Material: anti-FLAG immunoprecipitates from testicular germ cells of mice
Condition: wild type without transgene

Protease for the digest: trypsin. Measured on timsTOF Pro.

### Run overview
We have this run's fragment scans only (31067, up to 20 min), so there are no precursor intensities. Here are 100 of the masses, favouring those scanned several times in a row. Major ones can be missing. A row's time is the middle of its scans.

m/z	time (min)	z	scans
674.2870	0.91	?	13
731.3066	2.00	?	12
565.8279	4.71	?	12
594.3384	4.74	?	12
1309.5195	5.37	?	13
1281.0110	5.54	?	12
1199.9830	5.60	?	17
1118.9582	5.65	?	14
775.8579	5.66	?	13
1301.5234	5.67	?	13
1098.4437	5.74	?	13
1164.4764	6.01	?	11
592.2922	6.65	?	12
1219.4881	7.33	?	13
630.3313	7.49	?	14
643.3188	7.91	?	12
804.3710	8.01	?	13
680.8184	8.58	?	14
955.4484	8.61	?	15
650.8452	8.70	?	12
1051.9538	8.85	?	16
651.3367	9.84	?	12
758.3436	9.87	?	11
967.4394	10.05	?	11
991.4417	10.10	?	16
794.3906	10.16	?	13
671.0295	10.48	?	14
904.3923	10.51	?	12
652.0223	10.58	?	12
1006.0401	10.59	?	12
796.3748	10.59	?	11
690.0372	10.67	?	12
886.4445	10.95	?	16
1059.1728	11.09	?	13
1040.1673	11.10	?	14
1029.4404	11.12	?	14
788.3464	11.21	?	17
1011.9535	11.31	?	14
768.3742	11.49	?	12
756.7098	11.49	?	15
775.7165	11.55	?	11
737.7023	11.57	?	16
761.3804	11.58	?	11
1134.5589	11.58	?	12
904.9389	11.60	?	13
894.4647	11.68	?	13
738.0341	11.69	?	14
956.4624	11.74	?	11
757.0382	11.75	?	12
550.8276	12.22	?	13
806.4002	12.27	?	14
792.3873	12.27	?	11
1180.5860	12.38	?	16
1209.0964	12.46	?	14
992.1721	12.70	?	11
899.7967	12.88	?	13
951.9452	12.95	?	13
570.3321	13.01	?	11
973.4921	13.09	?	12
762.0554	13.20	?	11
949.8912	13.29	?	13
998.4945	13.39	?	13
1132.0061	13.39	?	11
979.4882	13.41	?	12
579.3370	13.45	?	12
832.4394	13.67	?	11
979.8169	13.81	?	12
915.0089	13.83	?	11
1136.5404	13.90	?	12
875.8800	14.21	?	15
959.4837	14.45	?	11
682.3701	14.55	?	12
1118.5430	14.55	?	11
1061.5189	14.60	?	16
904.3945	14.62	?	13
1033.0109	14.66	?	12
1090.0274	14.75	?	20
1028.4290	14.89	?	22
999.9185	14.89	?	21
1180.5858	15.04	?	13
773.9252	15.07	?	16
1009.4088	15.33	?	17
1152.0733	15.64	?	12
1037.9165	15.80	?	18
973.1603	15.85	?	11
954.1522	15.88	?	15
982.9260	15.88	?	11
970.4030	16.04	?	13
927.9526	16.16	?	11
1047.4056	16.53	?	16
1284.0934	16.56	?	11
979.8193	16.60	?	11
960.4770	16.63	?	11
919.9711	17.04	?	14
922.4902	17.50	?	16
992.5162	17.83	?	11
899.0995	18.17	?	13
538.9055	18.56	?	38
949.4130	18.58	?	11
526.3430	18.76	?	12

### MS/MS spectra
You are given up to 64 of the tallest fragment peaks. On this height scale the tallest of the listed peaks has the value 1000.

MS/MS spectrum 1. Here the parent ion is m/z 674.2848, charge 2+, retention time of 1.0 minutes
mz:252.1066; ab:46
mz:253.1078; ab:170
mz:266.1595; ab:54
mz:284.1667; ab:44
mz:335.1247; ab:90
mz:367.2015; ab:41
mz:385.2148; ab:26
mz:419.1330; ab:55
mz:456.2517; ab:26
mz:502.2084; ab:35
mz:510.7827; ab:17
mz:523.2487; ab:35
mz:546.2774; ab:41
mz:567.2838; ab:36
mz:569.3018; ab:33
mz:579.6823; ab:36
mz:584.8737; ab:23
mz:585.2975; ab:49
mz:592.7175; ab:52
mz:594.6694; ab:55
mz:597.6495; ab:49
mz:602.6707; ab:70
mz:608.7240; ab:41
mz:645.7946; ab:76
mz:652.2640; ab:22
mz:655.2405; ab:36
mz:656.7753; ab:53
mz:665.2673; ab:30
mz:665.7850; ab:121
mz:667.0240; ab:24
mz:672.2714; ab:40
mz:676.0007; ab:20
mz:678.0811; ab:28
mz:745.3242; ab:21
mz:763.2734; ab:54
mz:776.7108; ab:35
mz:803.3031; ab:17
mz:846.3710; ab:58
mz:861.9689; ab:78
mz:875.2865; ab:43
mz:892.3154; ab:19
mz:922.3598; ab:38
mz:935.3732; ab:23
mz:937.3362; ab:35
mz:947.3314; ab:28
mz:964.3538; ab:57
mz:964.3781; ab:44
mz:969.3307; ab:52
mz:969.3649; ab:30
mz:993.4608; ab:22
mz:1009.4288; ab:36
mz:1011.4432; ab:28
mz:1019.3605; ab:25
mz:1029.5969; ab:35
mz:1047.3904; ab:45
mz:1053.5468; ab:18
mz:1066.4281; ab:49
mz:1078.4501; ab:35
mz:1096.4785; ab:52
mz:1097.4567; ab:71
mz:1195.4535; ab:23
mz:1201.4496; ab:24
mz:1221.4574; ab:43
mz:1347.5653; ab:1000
Shortlist:
1) HNSYTC[+57.0215]EATHK (almost certain)
Peak identities: 252.11 = b2 | 266.16 = y2-H2O | 284.17 = y2 | 367.20 = y3-H2O | 385.21 = y3 | 456.25 = y4 | 502.21 = b4 | 567.28 = y5-H2O | 585.30 = y5 | 592.72 = b10-NH3(2+) | 665.27 = p-H2O(2+) | 745.32 = y6 | 763.27 = b6 | 846.37 = y7 | 875.29 = b7-NH3 | 892.32 = b7 | 1009.43 = y8 | 1047.39 = b9-NH3 | 1078.45 = y9-H2O | 1096.48 = y9 | 1201.45 = b10 | 1347.57 = p

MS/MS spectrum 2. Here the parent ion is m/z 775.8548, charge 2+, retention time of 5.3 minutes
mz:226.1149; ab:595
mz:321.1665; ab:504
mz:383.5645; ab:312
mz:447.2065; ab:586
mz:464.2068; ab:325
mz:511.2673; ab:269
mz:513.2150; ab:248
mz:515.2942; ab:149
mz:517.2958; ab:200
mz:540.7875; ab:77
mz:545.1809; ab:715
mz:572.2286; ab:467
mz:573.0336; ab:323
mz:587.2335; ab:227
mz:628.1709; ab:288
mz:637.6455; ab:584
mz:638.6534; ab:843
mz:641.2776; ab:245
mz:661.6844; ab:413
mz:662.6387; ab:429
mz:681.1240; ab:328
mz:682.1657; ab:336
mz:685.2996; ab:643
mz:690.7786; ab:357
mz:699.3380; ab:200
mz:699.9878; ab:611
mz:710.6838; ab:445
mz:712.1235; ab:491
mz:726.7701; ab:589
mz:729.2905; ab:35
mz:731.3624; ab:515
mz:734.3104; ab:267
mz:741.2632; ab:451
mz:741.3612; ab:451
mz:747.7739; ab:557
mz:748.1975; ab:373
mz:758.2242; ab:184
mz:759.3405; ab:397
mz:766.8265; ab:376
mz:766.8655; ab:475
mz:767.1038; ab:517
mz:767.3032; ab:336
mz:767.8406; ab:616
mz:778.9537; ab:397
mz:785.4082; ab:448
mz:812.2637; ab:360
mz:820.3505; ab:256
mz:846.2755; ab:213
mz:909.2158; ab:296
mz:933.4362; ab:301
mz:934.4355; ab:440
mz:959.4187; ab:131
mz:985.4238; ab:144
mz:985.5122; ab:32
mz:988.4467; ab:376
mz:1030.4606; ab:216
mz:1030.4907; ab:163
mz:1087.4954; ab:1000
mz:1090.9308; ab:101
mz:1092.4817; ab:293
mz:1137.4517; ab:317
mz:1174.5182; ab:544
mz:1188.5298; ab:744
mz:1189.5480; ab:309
Shortlist:
1) AGSFTGPSDSETAPAR (highly likely)
Peak identities: 464.21 = b5 | 515.29 = y5 | 731.36 = y7 | 766.87 = p-H2O(2+) | 820.35 = b9 | 933.44 = y9 | 1030.49 = y10 | 1087.50 = y11 | 1137.45 = b12 | 1188.53 = y12

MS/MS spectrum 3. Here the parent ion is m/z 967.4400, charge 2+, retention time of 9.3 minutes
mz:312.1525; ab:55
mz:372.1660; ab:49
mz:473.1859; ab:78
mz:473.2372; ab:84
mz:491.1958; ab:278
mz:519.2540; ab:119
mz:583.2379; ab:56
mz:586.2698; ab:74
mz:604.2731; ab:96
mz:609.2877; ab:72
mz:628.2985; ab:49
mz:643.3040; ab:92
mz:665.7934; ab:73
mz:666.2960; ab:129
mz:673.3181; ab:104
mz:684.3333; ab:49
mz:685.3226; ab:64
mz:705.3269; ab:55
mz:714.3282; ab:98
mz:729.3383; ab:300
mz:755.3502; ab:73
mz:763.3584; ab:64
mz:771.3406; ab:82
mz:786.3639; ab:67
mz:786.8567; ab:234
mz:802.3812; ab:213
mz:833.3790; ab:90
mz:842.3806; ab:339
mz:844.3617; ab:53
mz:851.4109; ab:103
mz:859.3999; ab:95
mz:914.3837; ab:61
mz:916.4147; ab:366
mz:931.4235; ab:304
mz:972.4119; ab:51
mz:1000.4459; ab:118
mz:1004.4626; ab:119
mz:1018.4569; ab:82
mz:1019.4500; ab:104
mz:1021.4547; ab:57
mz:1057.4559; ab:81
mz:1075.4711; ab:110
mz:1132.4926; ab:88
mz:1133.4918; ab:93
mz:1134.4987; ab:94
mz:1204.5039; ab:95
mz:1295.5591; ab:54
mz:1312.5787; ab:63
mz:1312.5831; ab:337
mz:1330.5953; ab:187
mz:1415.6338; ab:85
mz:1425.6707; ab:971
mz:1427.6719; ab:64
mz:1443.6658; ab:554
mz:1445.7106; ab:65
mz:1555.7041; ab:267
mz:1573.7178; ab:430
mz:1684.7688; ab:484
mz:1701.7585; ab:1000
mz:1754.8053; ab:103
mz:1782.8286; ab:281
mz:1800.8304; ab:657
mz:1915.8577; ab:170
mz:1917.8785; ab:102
Shortlist:
1) LYQGGPGGGGSSGGPTIEEVD (almost certain)
Peak identities: 473.19 = y4-H2O | 491.20 = y4 | 519.25 = b5 | 586.27 = y5-H2O | 604.27 = y5 | 673.32 = b7 | 705.33 = y6 | 802.38 = y7 | 859.40 = y8 | 914.38 = b11-NH3 | 916.41 = y9 | 931.42 = b11 | 1000.45 = b12-H2O | 1018.46 = b12 | 1057.46 = b13-H2O | 1075.47 = b13 | 1132.49 = b14 | 1133.49 = b14+i | 1134.50 = b14+2i | 1312.58 = b16-H2O | 1330.60 = b16 | 1415.63 = y16 | 1425.67 = b17-H2O | 1443.67 = b17 | 1555.70 = b18-NH3 | 1701.76 = b19 | 1782.83 = b20-H2O | 1800.83 = b20

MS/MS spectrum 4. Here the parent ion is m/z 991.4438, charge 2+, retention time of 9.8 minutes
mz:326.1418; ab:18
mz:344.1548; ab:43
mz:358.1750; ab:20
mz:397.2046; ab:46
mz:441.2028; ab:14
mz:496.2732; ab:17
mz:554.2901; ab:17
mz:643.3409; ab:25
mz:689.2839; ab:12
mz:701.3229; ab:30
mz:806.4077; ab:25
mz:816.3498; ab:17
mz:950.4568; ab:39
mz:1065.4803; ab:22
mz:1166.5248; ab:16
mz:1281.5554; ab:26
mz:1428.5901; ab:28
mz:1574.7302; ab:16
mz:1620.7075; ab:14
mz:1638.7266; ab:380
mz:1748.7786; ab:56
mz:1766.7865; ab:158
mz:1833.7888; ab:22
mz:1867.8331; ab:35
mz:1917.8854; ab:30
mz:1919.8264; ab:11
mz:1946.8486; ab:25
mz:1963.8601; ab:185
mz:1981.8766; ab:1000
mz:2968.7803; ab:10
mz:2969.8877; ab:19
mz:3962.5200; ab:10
Shortlist:
1) NTQPIM[+15.9949]DTDGSYFVYSK (almost certain)
Peak identities: 326.14 = b3-H2O | 344.15 = b3 | 358.18 = internal PIM[+15.9949] | 397.20 = y3 | 441.20 = b4 | 496.27 = y4 | 554.29 = b5 | 643.34 = y5 | 701.32 = b6 | 806.41 = y6 | 816.35 = b7 | 950.46 = y8 | 1065.48 = y9 | 1166.52 = y10 | 1281.56 = y11 | 1428.59 = y12 | 1574.73 = y14-CH4SO | 1620.71 = y14-H2O | 1638.73 = y14 | 1748.78 = y15-H2O | 1766.79 = y15 | 1867.83 = y16 | 1981.88 = p

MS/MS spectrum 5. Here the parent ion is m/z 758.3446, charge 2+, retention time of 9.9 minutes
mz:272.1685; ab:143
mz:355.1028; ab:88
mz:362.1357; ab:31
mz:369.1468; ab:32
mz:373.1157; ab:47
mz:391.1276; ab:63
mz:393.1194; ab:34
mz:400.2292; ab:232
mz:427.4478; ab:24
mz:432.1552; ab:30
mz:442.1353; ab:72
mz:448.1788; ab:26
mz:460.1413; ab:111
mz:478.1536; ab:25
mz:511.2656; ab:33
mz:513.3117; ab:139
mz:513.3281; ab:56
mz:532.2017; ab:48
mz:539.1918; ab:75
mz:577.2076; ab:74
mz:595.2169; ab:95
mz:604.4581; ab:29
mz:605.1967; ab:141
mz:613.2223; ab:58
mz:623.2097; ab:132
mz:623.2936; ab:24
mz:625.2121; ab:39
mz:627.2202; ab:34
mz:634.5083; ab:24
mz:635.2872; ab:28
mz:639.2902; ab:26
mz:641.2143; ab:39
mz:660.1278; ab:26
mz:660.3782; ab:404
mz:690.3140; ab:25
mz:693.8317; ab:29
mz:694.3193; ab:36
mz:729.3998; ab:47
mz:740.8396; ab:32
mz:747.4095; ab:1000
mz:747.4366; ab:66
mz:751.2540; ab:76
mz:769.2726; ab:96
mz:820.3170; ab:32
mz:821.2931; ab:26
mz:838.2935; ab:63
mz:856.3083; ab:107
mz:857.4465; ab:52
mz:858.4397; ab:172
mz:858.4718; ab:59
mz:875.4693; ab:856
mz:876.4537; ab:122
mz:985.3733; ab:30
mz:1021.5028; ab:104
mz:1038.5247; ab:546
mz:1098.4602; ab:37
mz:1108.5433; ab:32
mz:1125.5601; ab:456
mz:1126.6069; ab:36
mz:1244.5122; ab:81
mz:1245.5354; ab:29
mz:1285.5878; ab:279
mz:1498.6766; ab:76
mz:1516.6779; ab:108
Shortlist:
1) ETC[+57.0215]SYQSFLQPR (almost certain)
Peak identities: 272.17 = y2 | 373.12 = b3-H2O | 391.13 = b3 | 400.23 = y3 | 460.14 = b4-H2O | 478.15 = b4 | 511.27 = y8-NH3(2+) | 513.31 = y4 | 539.19 = internal C[+57.0215]SYQ | 613.22 = a5 | 623.21 = b5-H2O | 641.21 = b5 | 660.38 = y5 | 693.83 = y11(2+) | 729.40 = y6-H2O | 747.41 = y6 | 751.25 = b6-H2O | 769.27 = b6 | 838.29 = b7-H2O | 856.31 = b7 | 857.45 = y7-H2O | 858.44 = y7-NH3 | 875.47 = y7 | 985.37 = b8-H2O | 1021.50 = y8-NH3 | 1038.52 = y8 | 1098.46 = b9-H2O | 1108.54 = y9-NH3 | 1125.56 = y9 | 1244.51 = b10 | 1285.59 = y10

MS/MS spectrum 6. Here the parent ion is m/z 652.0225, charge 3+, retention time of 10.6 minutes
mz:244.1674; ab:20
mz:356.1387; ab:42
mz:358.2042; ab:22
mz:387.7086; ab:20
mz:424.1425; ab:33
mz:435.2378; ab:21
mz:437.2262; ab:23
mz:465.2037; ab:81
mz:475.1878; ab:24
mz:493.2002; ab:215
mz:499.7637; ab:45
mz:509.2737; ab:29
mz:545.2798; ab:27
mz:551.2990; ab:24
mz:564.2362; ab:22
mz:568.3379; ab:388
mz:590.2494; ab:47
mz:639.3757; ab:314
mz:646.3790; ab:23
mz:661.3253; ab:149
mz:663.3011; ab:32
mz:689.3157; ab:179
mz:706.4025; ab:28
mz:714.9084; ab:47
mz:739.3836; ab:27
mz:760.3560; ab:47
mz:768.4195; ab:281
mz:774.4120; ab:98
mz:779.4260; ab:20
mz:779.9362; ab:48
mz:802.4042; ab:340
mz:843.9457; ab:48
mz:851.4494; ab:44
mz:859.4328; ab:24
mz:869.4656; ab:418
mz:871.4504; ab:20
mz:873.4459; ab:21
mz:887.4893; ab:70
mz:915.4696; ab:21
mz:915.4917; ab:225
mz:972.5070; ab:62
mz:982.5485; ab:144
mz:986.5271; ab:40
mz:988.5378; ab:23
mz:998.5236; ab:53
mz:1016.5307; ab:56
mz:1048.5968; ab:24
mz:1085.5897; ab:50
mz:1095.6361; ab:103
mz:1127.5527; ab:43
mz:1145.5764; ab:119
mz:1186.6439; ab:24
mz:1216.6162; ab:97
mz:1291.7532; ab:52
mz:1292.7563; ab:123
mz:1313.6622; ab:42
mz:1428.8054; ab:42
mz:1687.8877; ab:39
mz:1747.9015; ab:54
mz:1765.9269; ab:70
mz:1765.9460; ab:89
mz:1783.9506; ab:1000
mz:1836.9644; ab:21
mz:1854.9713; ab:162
Shortlist:
1) VAPEEHPVLLTEAPLNPK (almost certain)
Peak identities: 244.17 = y2 | 358.20 = y3 | 435.24 = y8(2+) | 493.20 = internal PEEH | 568.34 = y5 | 590.25 = internal PEEHP | 639.38 = y6 | 646.38 = y12(2+) | 663.30 = b6 | 689.32 = internal PEEHPV | 706.40 = y13-NH3(2+) | 714.91 = y13(2+) | 760.36 = b7 | 768.42 = y7 | 779.43 = y14(2+) | 843.95 = y15(2+) | 851.45 = y8-H2O | 859.43 = b8 | 869.47 = y8 | 972.51 = b9 | 982.55 = y9 | 1085.59 = b10 | 1095.64 = y10 | 1186.64 = b11 | 1291.75 = y12 | 1428.81 = y13 | 1765.95 = y16-H2O | 1783.95 = y16 | 1836.96 = y17-H2O | 1854.97 = y17

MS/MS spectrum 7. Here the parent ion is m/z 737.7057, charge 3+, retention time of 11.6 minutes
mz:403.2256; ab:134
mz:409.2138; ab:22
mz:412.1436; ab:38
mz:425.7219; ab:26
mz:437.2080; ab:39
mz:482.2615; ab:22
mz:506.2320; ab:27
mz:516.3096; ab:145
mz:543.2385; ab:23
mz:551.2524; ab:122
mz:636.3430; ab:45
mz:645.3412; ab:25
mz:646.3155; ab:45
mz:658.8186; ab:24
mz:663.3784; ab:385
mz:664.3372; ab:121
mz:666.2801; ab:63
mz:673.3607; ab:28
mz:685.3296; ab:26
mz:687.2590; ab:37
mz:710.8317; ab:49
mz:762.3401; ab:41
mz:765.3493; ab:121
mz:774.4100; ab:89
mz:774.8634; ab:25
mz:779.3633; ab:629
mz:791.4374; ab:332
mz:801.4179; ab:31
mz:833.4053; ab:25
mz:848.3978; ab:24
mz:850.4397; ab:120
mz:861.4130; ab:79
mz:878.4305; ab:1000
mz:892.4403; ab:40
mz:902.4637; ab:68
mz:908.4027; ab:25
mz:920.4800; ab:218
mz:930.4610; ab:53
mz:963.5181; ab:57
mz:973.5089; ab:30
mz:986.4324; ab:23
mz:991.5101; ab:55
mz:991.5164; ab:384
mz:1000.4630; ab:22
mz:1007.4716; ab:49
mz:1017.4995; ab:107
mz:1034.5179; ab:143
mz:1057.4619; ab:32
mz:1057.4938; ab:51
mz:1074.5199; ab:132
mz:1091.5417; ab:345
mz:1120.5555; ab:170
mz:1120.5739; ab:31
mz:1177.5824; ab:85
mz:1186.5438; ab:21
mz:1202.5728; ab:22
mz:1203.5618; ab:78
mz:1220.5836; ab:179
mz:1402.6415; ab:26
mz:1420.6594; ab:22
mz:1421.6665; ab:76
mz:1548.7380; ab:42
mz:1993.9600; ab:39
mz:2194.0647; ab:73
Shortlist:
1) LGEHNIDVLEGNEQFINAAK (almost certain)
Peak identities: 403.23 = y4 | 409.21 = a4 | 437.21 = b4 | 516.31 = y5 | 551.25 = b5 | 636.34 = a6 | 646.32 = b12(2+) | 658.82 = y12-NH3(2+) | 663.38 = y6 | 664.34 = b6 | 710.83 = b13(2+) | 762.34 = b7-NH3 | 774.41 = y7-NH3 | 774.86 = b14(2+) | 779.36 = b7 | 791.44 = y7 | 848.40 = b15(2+) | 850.44 = a8 | 861.41 = b8-NH3 | 878.43 = b8 | 902.46 = y8-H2O | 920.48 = y8 | 963.52 = a9 | 973.51 = b9-H2O | 991.52 = b9 | 1017.50 = y9-NH3 | 1034.52 = y9 | 1074.52 = y10-NH3 | 1091.54 = y10 | 1120.56 = b10 | 1177.58 = b11 | 1202.57 = y11-H2O | 1203.56 = y11-NH3 | 1220.58 = y11 | 1402.64 = b13-H2O | 1420.66 = b13 | 1993.96 = b18

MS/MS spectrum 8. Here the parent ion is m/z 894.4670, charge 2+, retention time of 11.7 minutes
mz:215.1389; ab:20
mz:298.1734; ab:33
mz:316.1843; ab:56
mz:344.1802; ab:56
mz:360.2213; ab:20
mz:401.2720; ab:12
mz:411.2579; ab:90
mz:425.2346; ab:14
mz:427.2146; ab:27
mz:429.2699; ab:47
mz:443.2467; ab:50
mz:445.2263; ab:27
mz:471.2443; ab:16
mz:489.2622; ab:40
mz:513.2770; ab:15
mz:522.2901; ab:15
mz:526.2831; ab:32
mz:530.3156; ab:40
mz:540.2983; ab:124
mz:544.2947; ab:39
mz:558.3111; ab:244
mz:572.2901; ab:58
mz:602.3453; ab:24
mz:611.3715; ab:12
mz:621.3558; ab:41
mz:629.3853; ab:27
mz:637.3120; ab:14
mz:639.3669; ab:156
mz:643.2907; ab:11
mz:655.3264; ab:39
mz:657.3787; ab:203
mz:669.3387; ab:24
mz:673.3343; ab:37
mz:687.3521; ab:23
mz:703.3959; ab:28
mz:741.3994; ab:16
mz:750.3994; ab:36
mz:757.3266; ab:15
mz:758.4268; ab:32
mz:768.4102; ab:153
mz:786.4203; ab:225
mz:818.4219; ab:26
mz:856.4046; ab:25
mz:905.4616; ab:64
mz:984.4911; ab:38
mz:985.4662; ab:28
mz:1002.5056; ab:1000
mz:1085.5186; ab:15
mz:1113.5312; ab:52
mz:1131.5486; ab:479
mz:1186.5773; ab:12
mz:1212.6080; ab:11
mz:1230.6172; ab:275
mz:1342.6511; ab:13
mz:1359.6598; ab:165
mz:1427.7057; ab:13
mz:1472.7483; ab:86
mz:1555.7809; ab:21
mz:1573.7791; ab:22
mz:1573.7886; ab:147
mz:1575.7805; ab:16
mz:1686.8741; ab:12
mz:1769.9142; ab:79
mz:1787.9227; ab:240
Shortlist:
1) TITLEVEPSDTIENVK (almost certain)
Peak identities: 215.14 = b2 | 298.17 = b3-H2O | 316.18 = b3 | 344.18 = internal TLE | 360.22 = y3 | 401.27 = a4 | 411.26 = b4-H2O | 429.27 = b4 | 443.25 = internal TLEV | 471.24 = internal LEVE | 489.26 = y4 | 530.32 = a5 | 540.30 = b5-H2O | 558.31 = b5 | 602.35 = y5 | 629.39 = a6 | 639.37 = b6-H2O | 643.29 = internal PSDTIE | 657.38 = b6 | 703.40 = y6 | 758.43 = a7 | 768.41 = b7-H2O | 786.42 = b7 | 818.42 = y7 | 905.46 = y8 | 984.49 = y9-H2O | 1002.51 = y9 | 1113.53 = y10-H2O | 1131.55 = y10 | 1186.58 = b11 | 1212.61 = y11-H2O | 1230.62 = y11 | 1359.66 = y12 | 1472.75 = y13 | 1555.78 = y14-H2O | 1573.79 = y14 | 1686.87 = y15 | 1787.92 = p

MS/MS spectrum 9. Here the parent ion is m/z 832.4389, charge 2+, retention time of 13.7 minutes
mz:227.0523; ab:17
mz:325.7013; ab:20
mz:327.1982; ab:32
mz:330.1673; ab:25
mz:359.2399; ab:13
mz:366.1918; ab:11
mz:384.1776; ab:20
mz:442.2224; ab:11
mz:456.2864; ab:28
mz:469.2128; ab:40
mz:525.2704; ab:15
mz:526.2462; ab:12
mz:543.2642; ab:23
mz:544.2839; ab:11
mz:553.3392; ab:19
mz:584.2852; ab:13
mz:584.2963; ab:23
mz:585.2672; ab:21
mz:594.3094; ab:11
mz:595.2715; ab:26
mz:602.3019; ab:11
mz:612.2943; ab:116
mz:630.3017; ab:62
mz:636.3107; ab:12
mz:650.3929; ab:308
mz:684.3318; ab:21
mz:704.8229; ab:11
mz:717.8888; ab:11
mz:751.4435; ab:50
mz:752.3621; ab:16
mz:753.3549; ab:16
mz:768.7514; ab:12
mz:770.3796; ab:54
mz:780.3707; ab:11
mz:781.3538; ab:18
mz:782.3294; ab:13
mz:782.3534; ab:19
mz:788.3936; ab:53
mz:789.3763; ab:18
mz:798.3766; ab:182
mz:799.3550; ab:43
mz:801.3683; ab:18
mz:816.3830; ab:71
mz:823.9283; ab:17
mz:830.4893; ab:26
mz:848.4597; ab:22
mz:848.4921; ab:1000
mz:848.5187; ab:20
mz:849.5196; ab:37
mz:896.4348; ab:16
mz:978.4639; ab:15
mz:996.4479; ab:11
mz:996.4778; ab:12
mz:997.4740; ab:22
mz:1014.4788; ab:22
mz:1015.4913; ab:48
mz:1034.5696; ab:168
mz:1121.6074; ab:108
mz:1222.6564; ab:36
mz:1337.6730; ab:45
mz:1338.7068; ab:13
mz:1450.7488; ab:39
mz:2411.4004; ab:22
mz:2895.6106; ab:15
Shortlist:
1) NVLDTSWPTPPPALR (almost certain)
Peak identities: 327.20 = b3 | 359.24 = y3 | 442.22 = b4 | 456.29 = y4 | 525.27 = b5-H2O | 526.25 = b5-NH3 | 543.26 = b5 | 553.34 = y5 | 612.29 = b6-H2O | 630.30 = b6 | 650.39 = y6 | 751.44 = y7 | 798.38 = b7-H2O | 799.36 = b7-NH3 | 816.38 = b7 | 823.93 = p-NH3(2+) | 830.49 = y8-H2O | 848.49 = y8 | 996.48 = b9-H2O | 997.47 = b9-NH3 | 1014.48 = b9 | 1034.57 = y9 | 1121.61 = y10 | 1222.66 = y11 | 1337.67 = y12 | 1450.75 = y13

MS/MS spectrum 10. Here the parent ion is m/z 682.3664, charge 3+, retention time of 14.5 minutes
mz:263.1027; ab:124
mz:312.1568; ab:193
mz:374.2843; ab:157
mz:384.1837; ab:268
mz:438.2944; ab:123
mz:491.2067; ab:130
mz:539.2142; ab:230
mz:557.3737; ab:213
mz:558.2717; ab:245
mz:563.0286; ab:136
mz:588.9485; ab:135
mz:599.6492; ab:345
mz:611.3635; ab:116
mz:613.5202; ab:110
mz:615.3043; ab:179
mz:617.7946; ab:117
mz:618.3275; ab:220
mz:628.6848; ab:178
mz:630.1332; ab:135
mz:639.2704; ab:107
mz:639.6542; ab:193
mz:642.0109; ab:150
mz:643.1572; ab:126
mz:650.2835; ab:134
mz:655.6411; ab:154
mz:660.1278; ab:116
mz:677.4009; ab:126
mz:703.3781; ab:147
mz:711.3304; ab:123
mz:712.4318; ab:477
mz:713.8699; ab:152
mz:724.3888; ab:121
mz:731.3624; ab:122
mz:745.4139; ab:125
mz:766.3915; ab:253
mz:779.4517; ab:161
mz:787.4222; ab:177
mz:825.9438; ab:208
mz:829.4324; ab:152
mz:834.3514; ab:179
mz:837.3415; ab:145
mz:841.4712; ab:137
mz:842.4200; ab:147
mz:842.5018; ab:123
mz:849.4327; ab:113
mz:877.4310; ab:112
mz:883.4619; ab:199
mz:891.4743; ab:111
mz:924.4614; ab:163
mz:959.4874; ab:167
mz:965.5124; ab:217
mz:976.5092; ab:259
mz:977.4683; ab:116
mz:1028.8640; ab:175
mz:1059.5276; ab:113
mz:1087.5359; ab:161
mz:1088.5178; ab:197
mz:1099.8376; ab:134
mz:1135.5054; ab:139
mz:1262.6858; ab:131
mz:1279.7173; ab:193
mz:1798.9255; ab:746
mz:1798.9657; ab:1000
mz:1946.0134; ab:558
Shortlist:
1) VFDEFKPLVEEPQNLIK (highly likely)
Peak identities: 491.21 = b4 | 539.21 = internal FDEF | 712.43 = y6 | 841.47 = y7 | 891.47 = y15-NH3(2+) | 959.49 = b8-NH3 | 976.51 = b8 | 1262.69 = y11-NH3 | 1279.72 = y11 | 1798.97 = y15 | 1946.01 = y16

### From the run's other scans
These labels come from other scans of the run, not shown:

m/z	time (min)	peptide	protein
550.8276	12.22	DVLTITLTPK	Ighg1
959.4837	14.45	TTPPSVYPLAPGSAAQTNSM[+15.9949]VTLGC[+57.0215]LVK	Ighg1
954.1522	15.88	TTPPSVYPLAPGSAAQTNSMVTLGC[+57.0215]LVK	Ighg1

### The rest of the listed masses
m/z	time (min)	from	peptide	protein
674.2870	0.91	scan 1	HNSYTC[+57.0215]EATHK	IgE L chain kappa (A0A0D5ZY64)
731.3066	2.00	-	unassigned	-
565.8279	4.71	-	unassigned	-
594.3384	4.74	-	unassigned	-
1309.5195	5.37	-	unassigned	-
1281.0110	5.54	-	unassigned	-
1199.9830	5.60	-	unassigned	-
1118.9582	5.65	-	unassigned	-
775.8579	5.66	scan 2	AGSFTGPSDSETAPAR	Cep170b
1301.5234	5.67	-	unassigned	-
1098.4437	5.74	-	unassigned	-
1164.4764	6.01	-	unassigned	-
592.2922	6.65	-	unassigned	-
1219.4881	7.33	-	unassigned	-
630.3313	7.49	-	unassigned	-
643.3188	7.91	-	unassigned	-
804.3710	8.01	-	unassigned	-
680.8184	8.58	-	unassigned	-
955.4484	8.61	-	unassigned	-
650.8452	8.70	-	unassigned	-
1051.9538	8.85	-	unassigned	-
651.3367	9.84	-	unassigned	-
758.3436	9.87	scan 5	ETC[+57.0215]SYQSFLQPR	Tex101
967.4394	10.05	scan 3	LYQGGPGGGGSSGGPTIEEVD	Hspa2
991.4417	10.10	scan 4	NTQPIM[+15.9949]DTDGSYFVYSK	Ighg1 (or a close relative)
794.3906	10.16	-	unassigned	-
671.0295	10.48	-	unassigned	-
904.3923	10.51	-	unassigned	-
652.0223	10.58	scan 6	VAPEEHPVLLTEAPLNPK	Actg1 (or a close relative)
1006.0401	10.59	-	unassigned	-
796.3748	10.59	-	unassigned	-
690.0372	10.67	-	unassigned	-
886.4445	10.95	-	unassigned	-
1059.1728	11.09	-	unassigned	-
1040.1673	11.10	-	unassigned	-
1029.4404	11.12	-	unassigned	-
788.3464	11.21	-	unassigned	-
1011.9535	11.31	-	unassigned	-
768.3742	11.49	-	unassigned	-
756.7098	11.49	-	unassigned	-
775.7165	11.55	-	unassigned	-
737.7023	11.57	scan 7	LGEHNIDVLEGNEQFINAAK	Trypsin (P00761) of Sus scrofa, a contaminant
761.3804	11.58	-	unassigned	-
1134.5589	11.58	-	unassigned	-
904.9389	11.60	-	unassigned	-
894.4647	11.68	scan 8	TITLEVEPSDTIENVK	Rps27a (or a close relative)
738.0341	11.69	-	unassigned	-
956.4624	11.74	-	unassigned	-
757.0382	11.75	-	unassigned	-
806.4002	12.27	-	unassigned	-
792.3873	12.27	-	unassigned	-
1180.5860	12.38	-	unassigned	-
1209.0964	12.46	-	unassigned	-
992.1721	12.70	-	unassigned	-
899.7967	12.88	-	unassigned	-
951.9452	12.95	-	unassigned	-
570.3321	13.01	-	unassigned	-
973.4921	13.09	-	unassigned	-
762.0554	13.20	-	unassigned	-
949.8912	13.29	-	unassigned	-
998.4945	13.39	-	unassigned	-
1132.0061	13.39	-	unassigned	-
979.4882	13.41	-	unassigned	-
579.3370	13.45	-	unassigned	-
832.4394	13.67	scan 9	NVLDTSWPTPPPALR	Myo1c
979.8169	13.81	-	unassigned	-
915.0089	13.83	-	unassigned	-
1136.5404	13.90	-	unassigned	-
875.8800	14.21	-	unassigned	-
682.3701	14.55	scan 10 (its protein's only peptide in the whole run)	VFDEFKPLVEEPQNLIK	ALB of Homo sapiens, a contaminant (rests on one peptide)
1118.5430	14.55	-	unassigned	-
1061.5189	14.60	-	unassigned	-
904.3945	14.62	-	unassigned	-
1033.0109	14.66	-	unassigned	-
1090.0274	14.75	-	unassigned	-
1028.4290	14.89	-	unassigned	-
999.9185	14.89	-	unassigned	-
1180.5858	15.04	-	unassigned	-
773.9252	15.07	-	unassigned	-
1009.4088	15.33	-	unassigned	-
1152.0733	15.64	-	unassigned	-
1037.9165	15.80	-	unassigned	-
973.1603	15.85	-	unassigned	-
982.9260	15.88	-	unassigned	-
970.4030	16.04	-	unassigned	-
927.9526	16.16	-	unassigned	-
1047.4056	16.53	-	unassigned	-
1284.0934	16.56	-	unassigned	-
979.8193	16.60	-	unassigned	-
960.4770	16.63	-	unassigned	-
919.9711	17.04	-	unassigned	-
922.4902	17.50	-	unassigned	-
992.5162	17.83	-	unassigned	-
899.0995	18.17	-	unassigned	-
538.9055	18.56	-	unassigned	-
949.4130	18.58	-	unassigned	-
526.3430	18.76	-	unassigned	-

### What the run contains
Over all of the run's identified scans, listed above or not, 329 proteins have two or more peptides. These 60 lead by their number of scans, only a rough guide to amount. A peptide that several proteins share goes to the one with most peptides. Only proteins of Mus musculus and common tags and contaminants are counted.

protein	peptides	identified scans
Myosin-10 (Myh10, Q61879)	69	213
Actin, cytoplasmic 2 (Actg1, P63260)	19	117
Myosin-9 (Myh9, Q8VDD5)	45	105
Unconventional myosin-XVIIIa (Myo18a, Q9JMH9)	44	101
Unconventional myosin-Va (Myo5a, Q99104)	42	87
Ig gamma-1 chain C region, membrane-bound form (Ighg1, P01869)	11	86
Unconventional myosin-VI (Myo6, Q64331)	31	82
IgE L chain kappa (A0A0D5ZY64)	12	72
Unconventional myosin-Vb (Myo5b, P21271)	30	66
Heat shock-related 70 kDa protein 2 (Hspa2, P17156)	21	64
Unconventional myosin-VIIa (Myo7a, P97479)	25	59
Serine/arginine repetitive matrix protein 2 (Srrm2, Q8BTI8)	27	58
Trypsin (P00761, Sus scrofa), a common contaminant	8	56
Immunoglobulin G-binding protein G (spg, P06654, Streptococcus sp.), a common contaminant	5	55
Golgin subfamily A member 3 (Golga3, P55937)	29	54
Unconventional myosin-Id (Myo1d, Q5SYD0)	23	53
Unconventional myosin-Ic (Myo1c, Q9WTI7)	13	52
Vimentin (Vim, P20152)	17	48
Pericentriolar material 1 protein (Pcm1, Q9R0L6)	19	44
Plectin (Plec, Q9QXS1)	24	40
Myosin phosphatase Rho-interacting protein (Mprip, P97434)	17	39
Keratin, type I cytoskeletal 10 (KRT10, P13645, Homo sapiens), a common contaminant	14	35
Calmodulin-1 (Calm1, P0DP26)	8	35
Target of Myb1 membrane trafficking protein (Tom1, O88746)	10	34
Brain acid soluble protein 1 (Basp1, Q91XV3)	11	33
Spectrin alpha chain, non-erythrocytic 1 (Sptan1, P16546)	18	32
Dedicator of cytokinesis protein 7 (Dock7, Q8R1A4)	17	30
Keratin, type II cytoskeletal 1 (KRT1, P04264, Homo sapiens), a common contaminant	14	30
Dipeptidase 3 (Dpep3, Q9DA79)	5	30
Ankycorbin (Rai14, Q9EP71)	20	29
Testis-expressed protein 101 (Tex101, Q9JMI7)	5	29
L-lactate dehydrogenase C chain (Ldhc, P00342)	11	28
A-kinase anchor protein 12 (Akap12, Q9WTQ5)	11	27
Tubulin alpha-1A chain (Tuba1a, P68369) (or a close relative)	7	27
Y box protein 2 (Ybx2, B2RUF0)	6	27
Spectrin beta chain, non-erythrocytic 1 (Sptbn1, Q62261)	18	25
Endoplasmic reticulum chaperone BiP (Hspa5, P20029)	13	25
Acrosomal protein KIAA1210 (Kiaa1210, E9Q0C6)	12	25
Ecto-ADP-ribosyltransferase 3 (Art3, Q8R2G4)	9	25
Myosin regulatory light chain 12B (Myl12b, Q3THE2)	6	24
Heat shock cognate 71 kDa protein (Hspa8, P63017)	7	23
DISP complex protein LRCH3 (Lrch3, Q8BVU0)	9	22
Tropomodulin-3 (Tmod3, Q9JHJ0)	10	21
Keratin, type I cytoskeletal 9 (KRT9, P35527, Homo sapiens), a common contaminant	10	21
Tubulin beta-4B chain (Tubb4b, P68372)	7	21
14-3-3 protein zeta/delta (Ywhaz, P63101)	7	20
Heat shock protein HSP 90-alpha (Hsp90aa1, P07901)	14	19
Keratin, type II cytoskeletal 2 epidermal (KRT2, P35908, Homo sapiens), a common contaminant	12	19
Guanine nucleotide-binding protein G(i) subunit alpha-2 (Gnai2, P08752)	10	19
Alpha-adducin (Add1, Q9QYC0)	9	19
AP-2 complex subunit alpha-1 (Ap2a1, P17426)	9	19
Transitional endoplasmic reticulum ATPase (Vcp, Q01853)	8	19
Gamma-adducin (Add3, Q9QYB5)	7	19
Toll-interacting protein (Tollip, Q9QZ06)	6	19
Tax1-binding protein 1 homolog (Tax1bp1, Q3UKC1)	10	18
TOM1-like protein 2 (Tom1l2, Q5SRX1)	6	18
Heat shock 70 kDa protein 4L (Hspa4l, P48722)	10	17
Leucine-rich repeat flightless-interacting protein 2 (Lrrfip2, Q91WK0)	8	17
Band 4.1-like protein 2 (Epb41l2, O70318)	7	17
Myosin light polypeptide 6 (Myl6, Q60605)	6	17

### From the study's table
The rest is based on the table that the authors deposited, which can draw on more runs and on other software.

**Anti-FLAG immunoprecipitation of TESMIN-BioID2-3xFLAG from mouse testicular germ cells**

TESMIN is a testis protein needed for male fertility. It moves from the cytoplasm to the nucleus of spermatocytes as meiosis proceeds. Tesmin knockout mice carrying a transgene for TESMIN fused to the BioID2 biotin ligase and a 3xFLAG tag regain fertility, which shows the fusion works in place of the native protein. Proteins pulled down with an anti-FLAG antibody from testicular germ cells of these mice were compared with the same pull-down from wild-type mice, which lack any FLAG-tagged protein.

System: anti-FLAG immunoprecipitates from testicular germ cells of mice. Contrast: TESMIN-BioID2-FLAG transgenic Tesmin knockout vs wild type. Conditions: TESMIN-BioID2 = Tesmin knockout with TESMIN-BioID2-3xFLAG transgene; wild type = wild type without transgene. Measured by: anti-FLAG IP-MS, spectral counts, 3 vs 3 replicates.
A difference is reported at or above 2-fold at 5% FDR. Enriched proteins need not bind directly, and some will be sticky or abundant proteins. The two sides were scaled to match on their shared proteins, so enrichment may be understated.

Of 649 proteins tested, 6 were enriched.

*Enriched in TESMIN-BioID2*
Gene,Protein name,Fold change,Same direction in
Rbbp4,Histone-binding protein RBBP4,16x,3/3

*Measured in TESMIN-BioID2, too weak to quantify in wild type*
Gene or accession,Name,Replicates detected
Mybl1,Myb-related protein A,3/3
Lin9,Protein lin-9 homolog,3/3
Tesmin,Tesmin,3/3
Q9D9C7,Uncharacterized protein C3orf62 homolog,3/3
Ep300,Histone acetyltransferase p300,3/3

Besides the bait, the enriched proteins include MYBL1 and the MuvB core subunits LIN9 and RBBP4, components of the MYBL1–MuvB complex that drives cell-cycle and meiotic gene expression. The histone acetyltransferase p300 and the uncharacterized protein Q9D9C7 (C3orf62 homolog) were also recovered only with the tagged bait.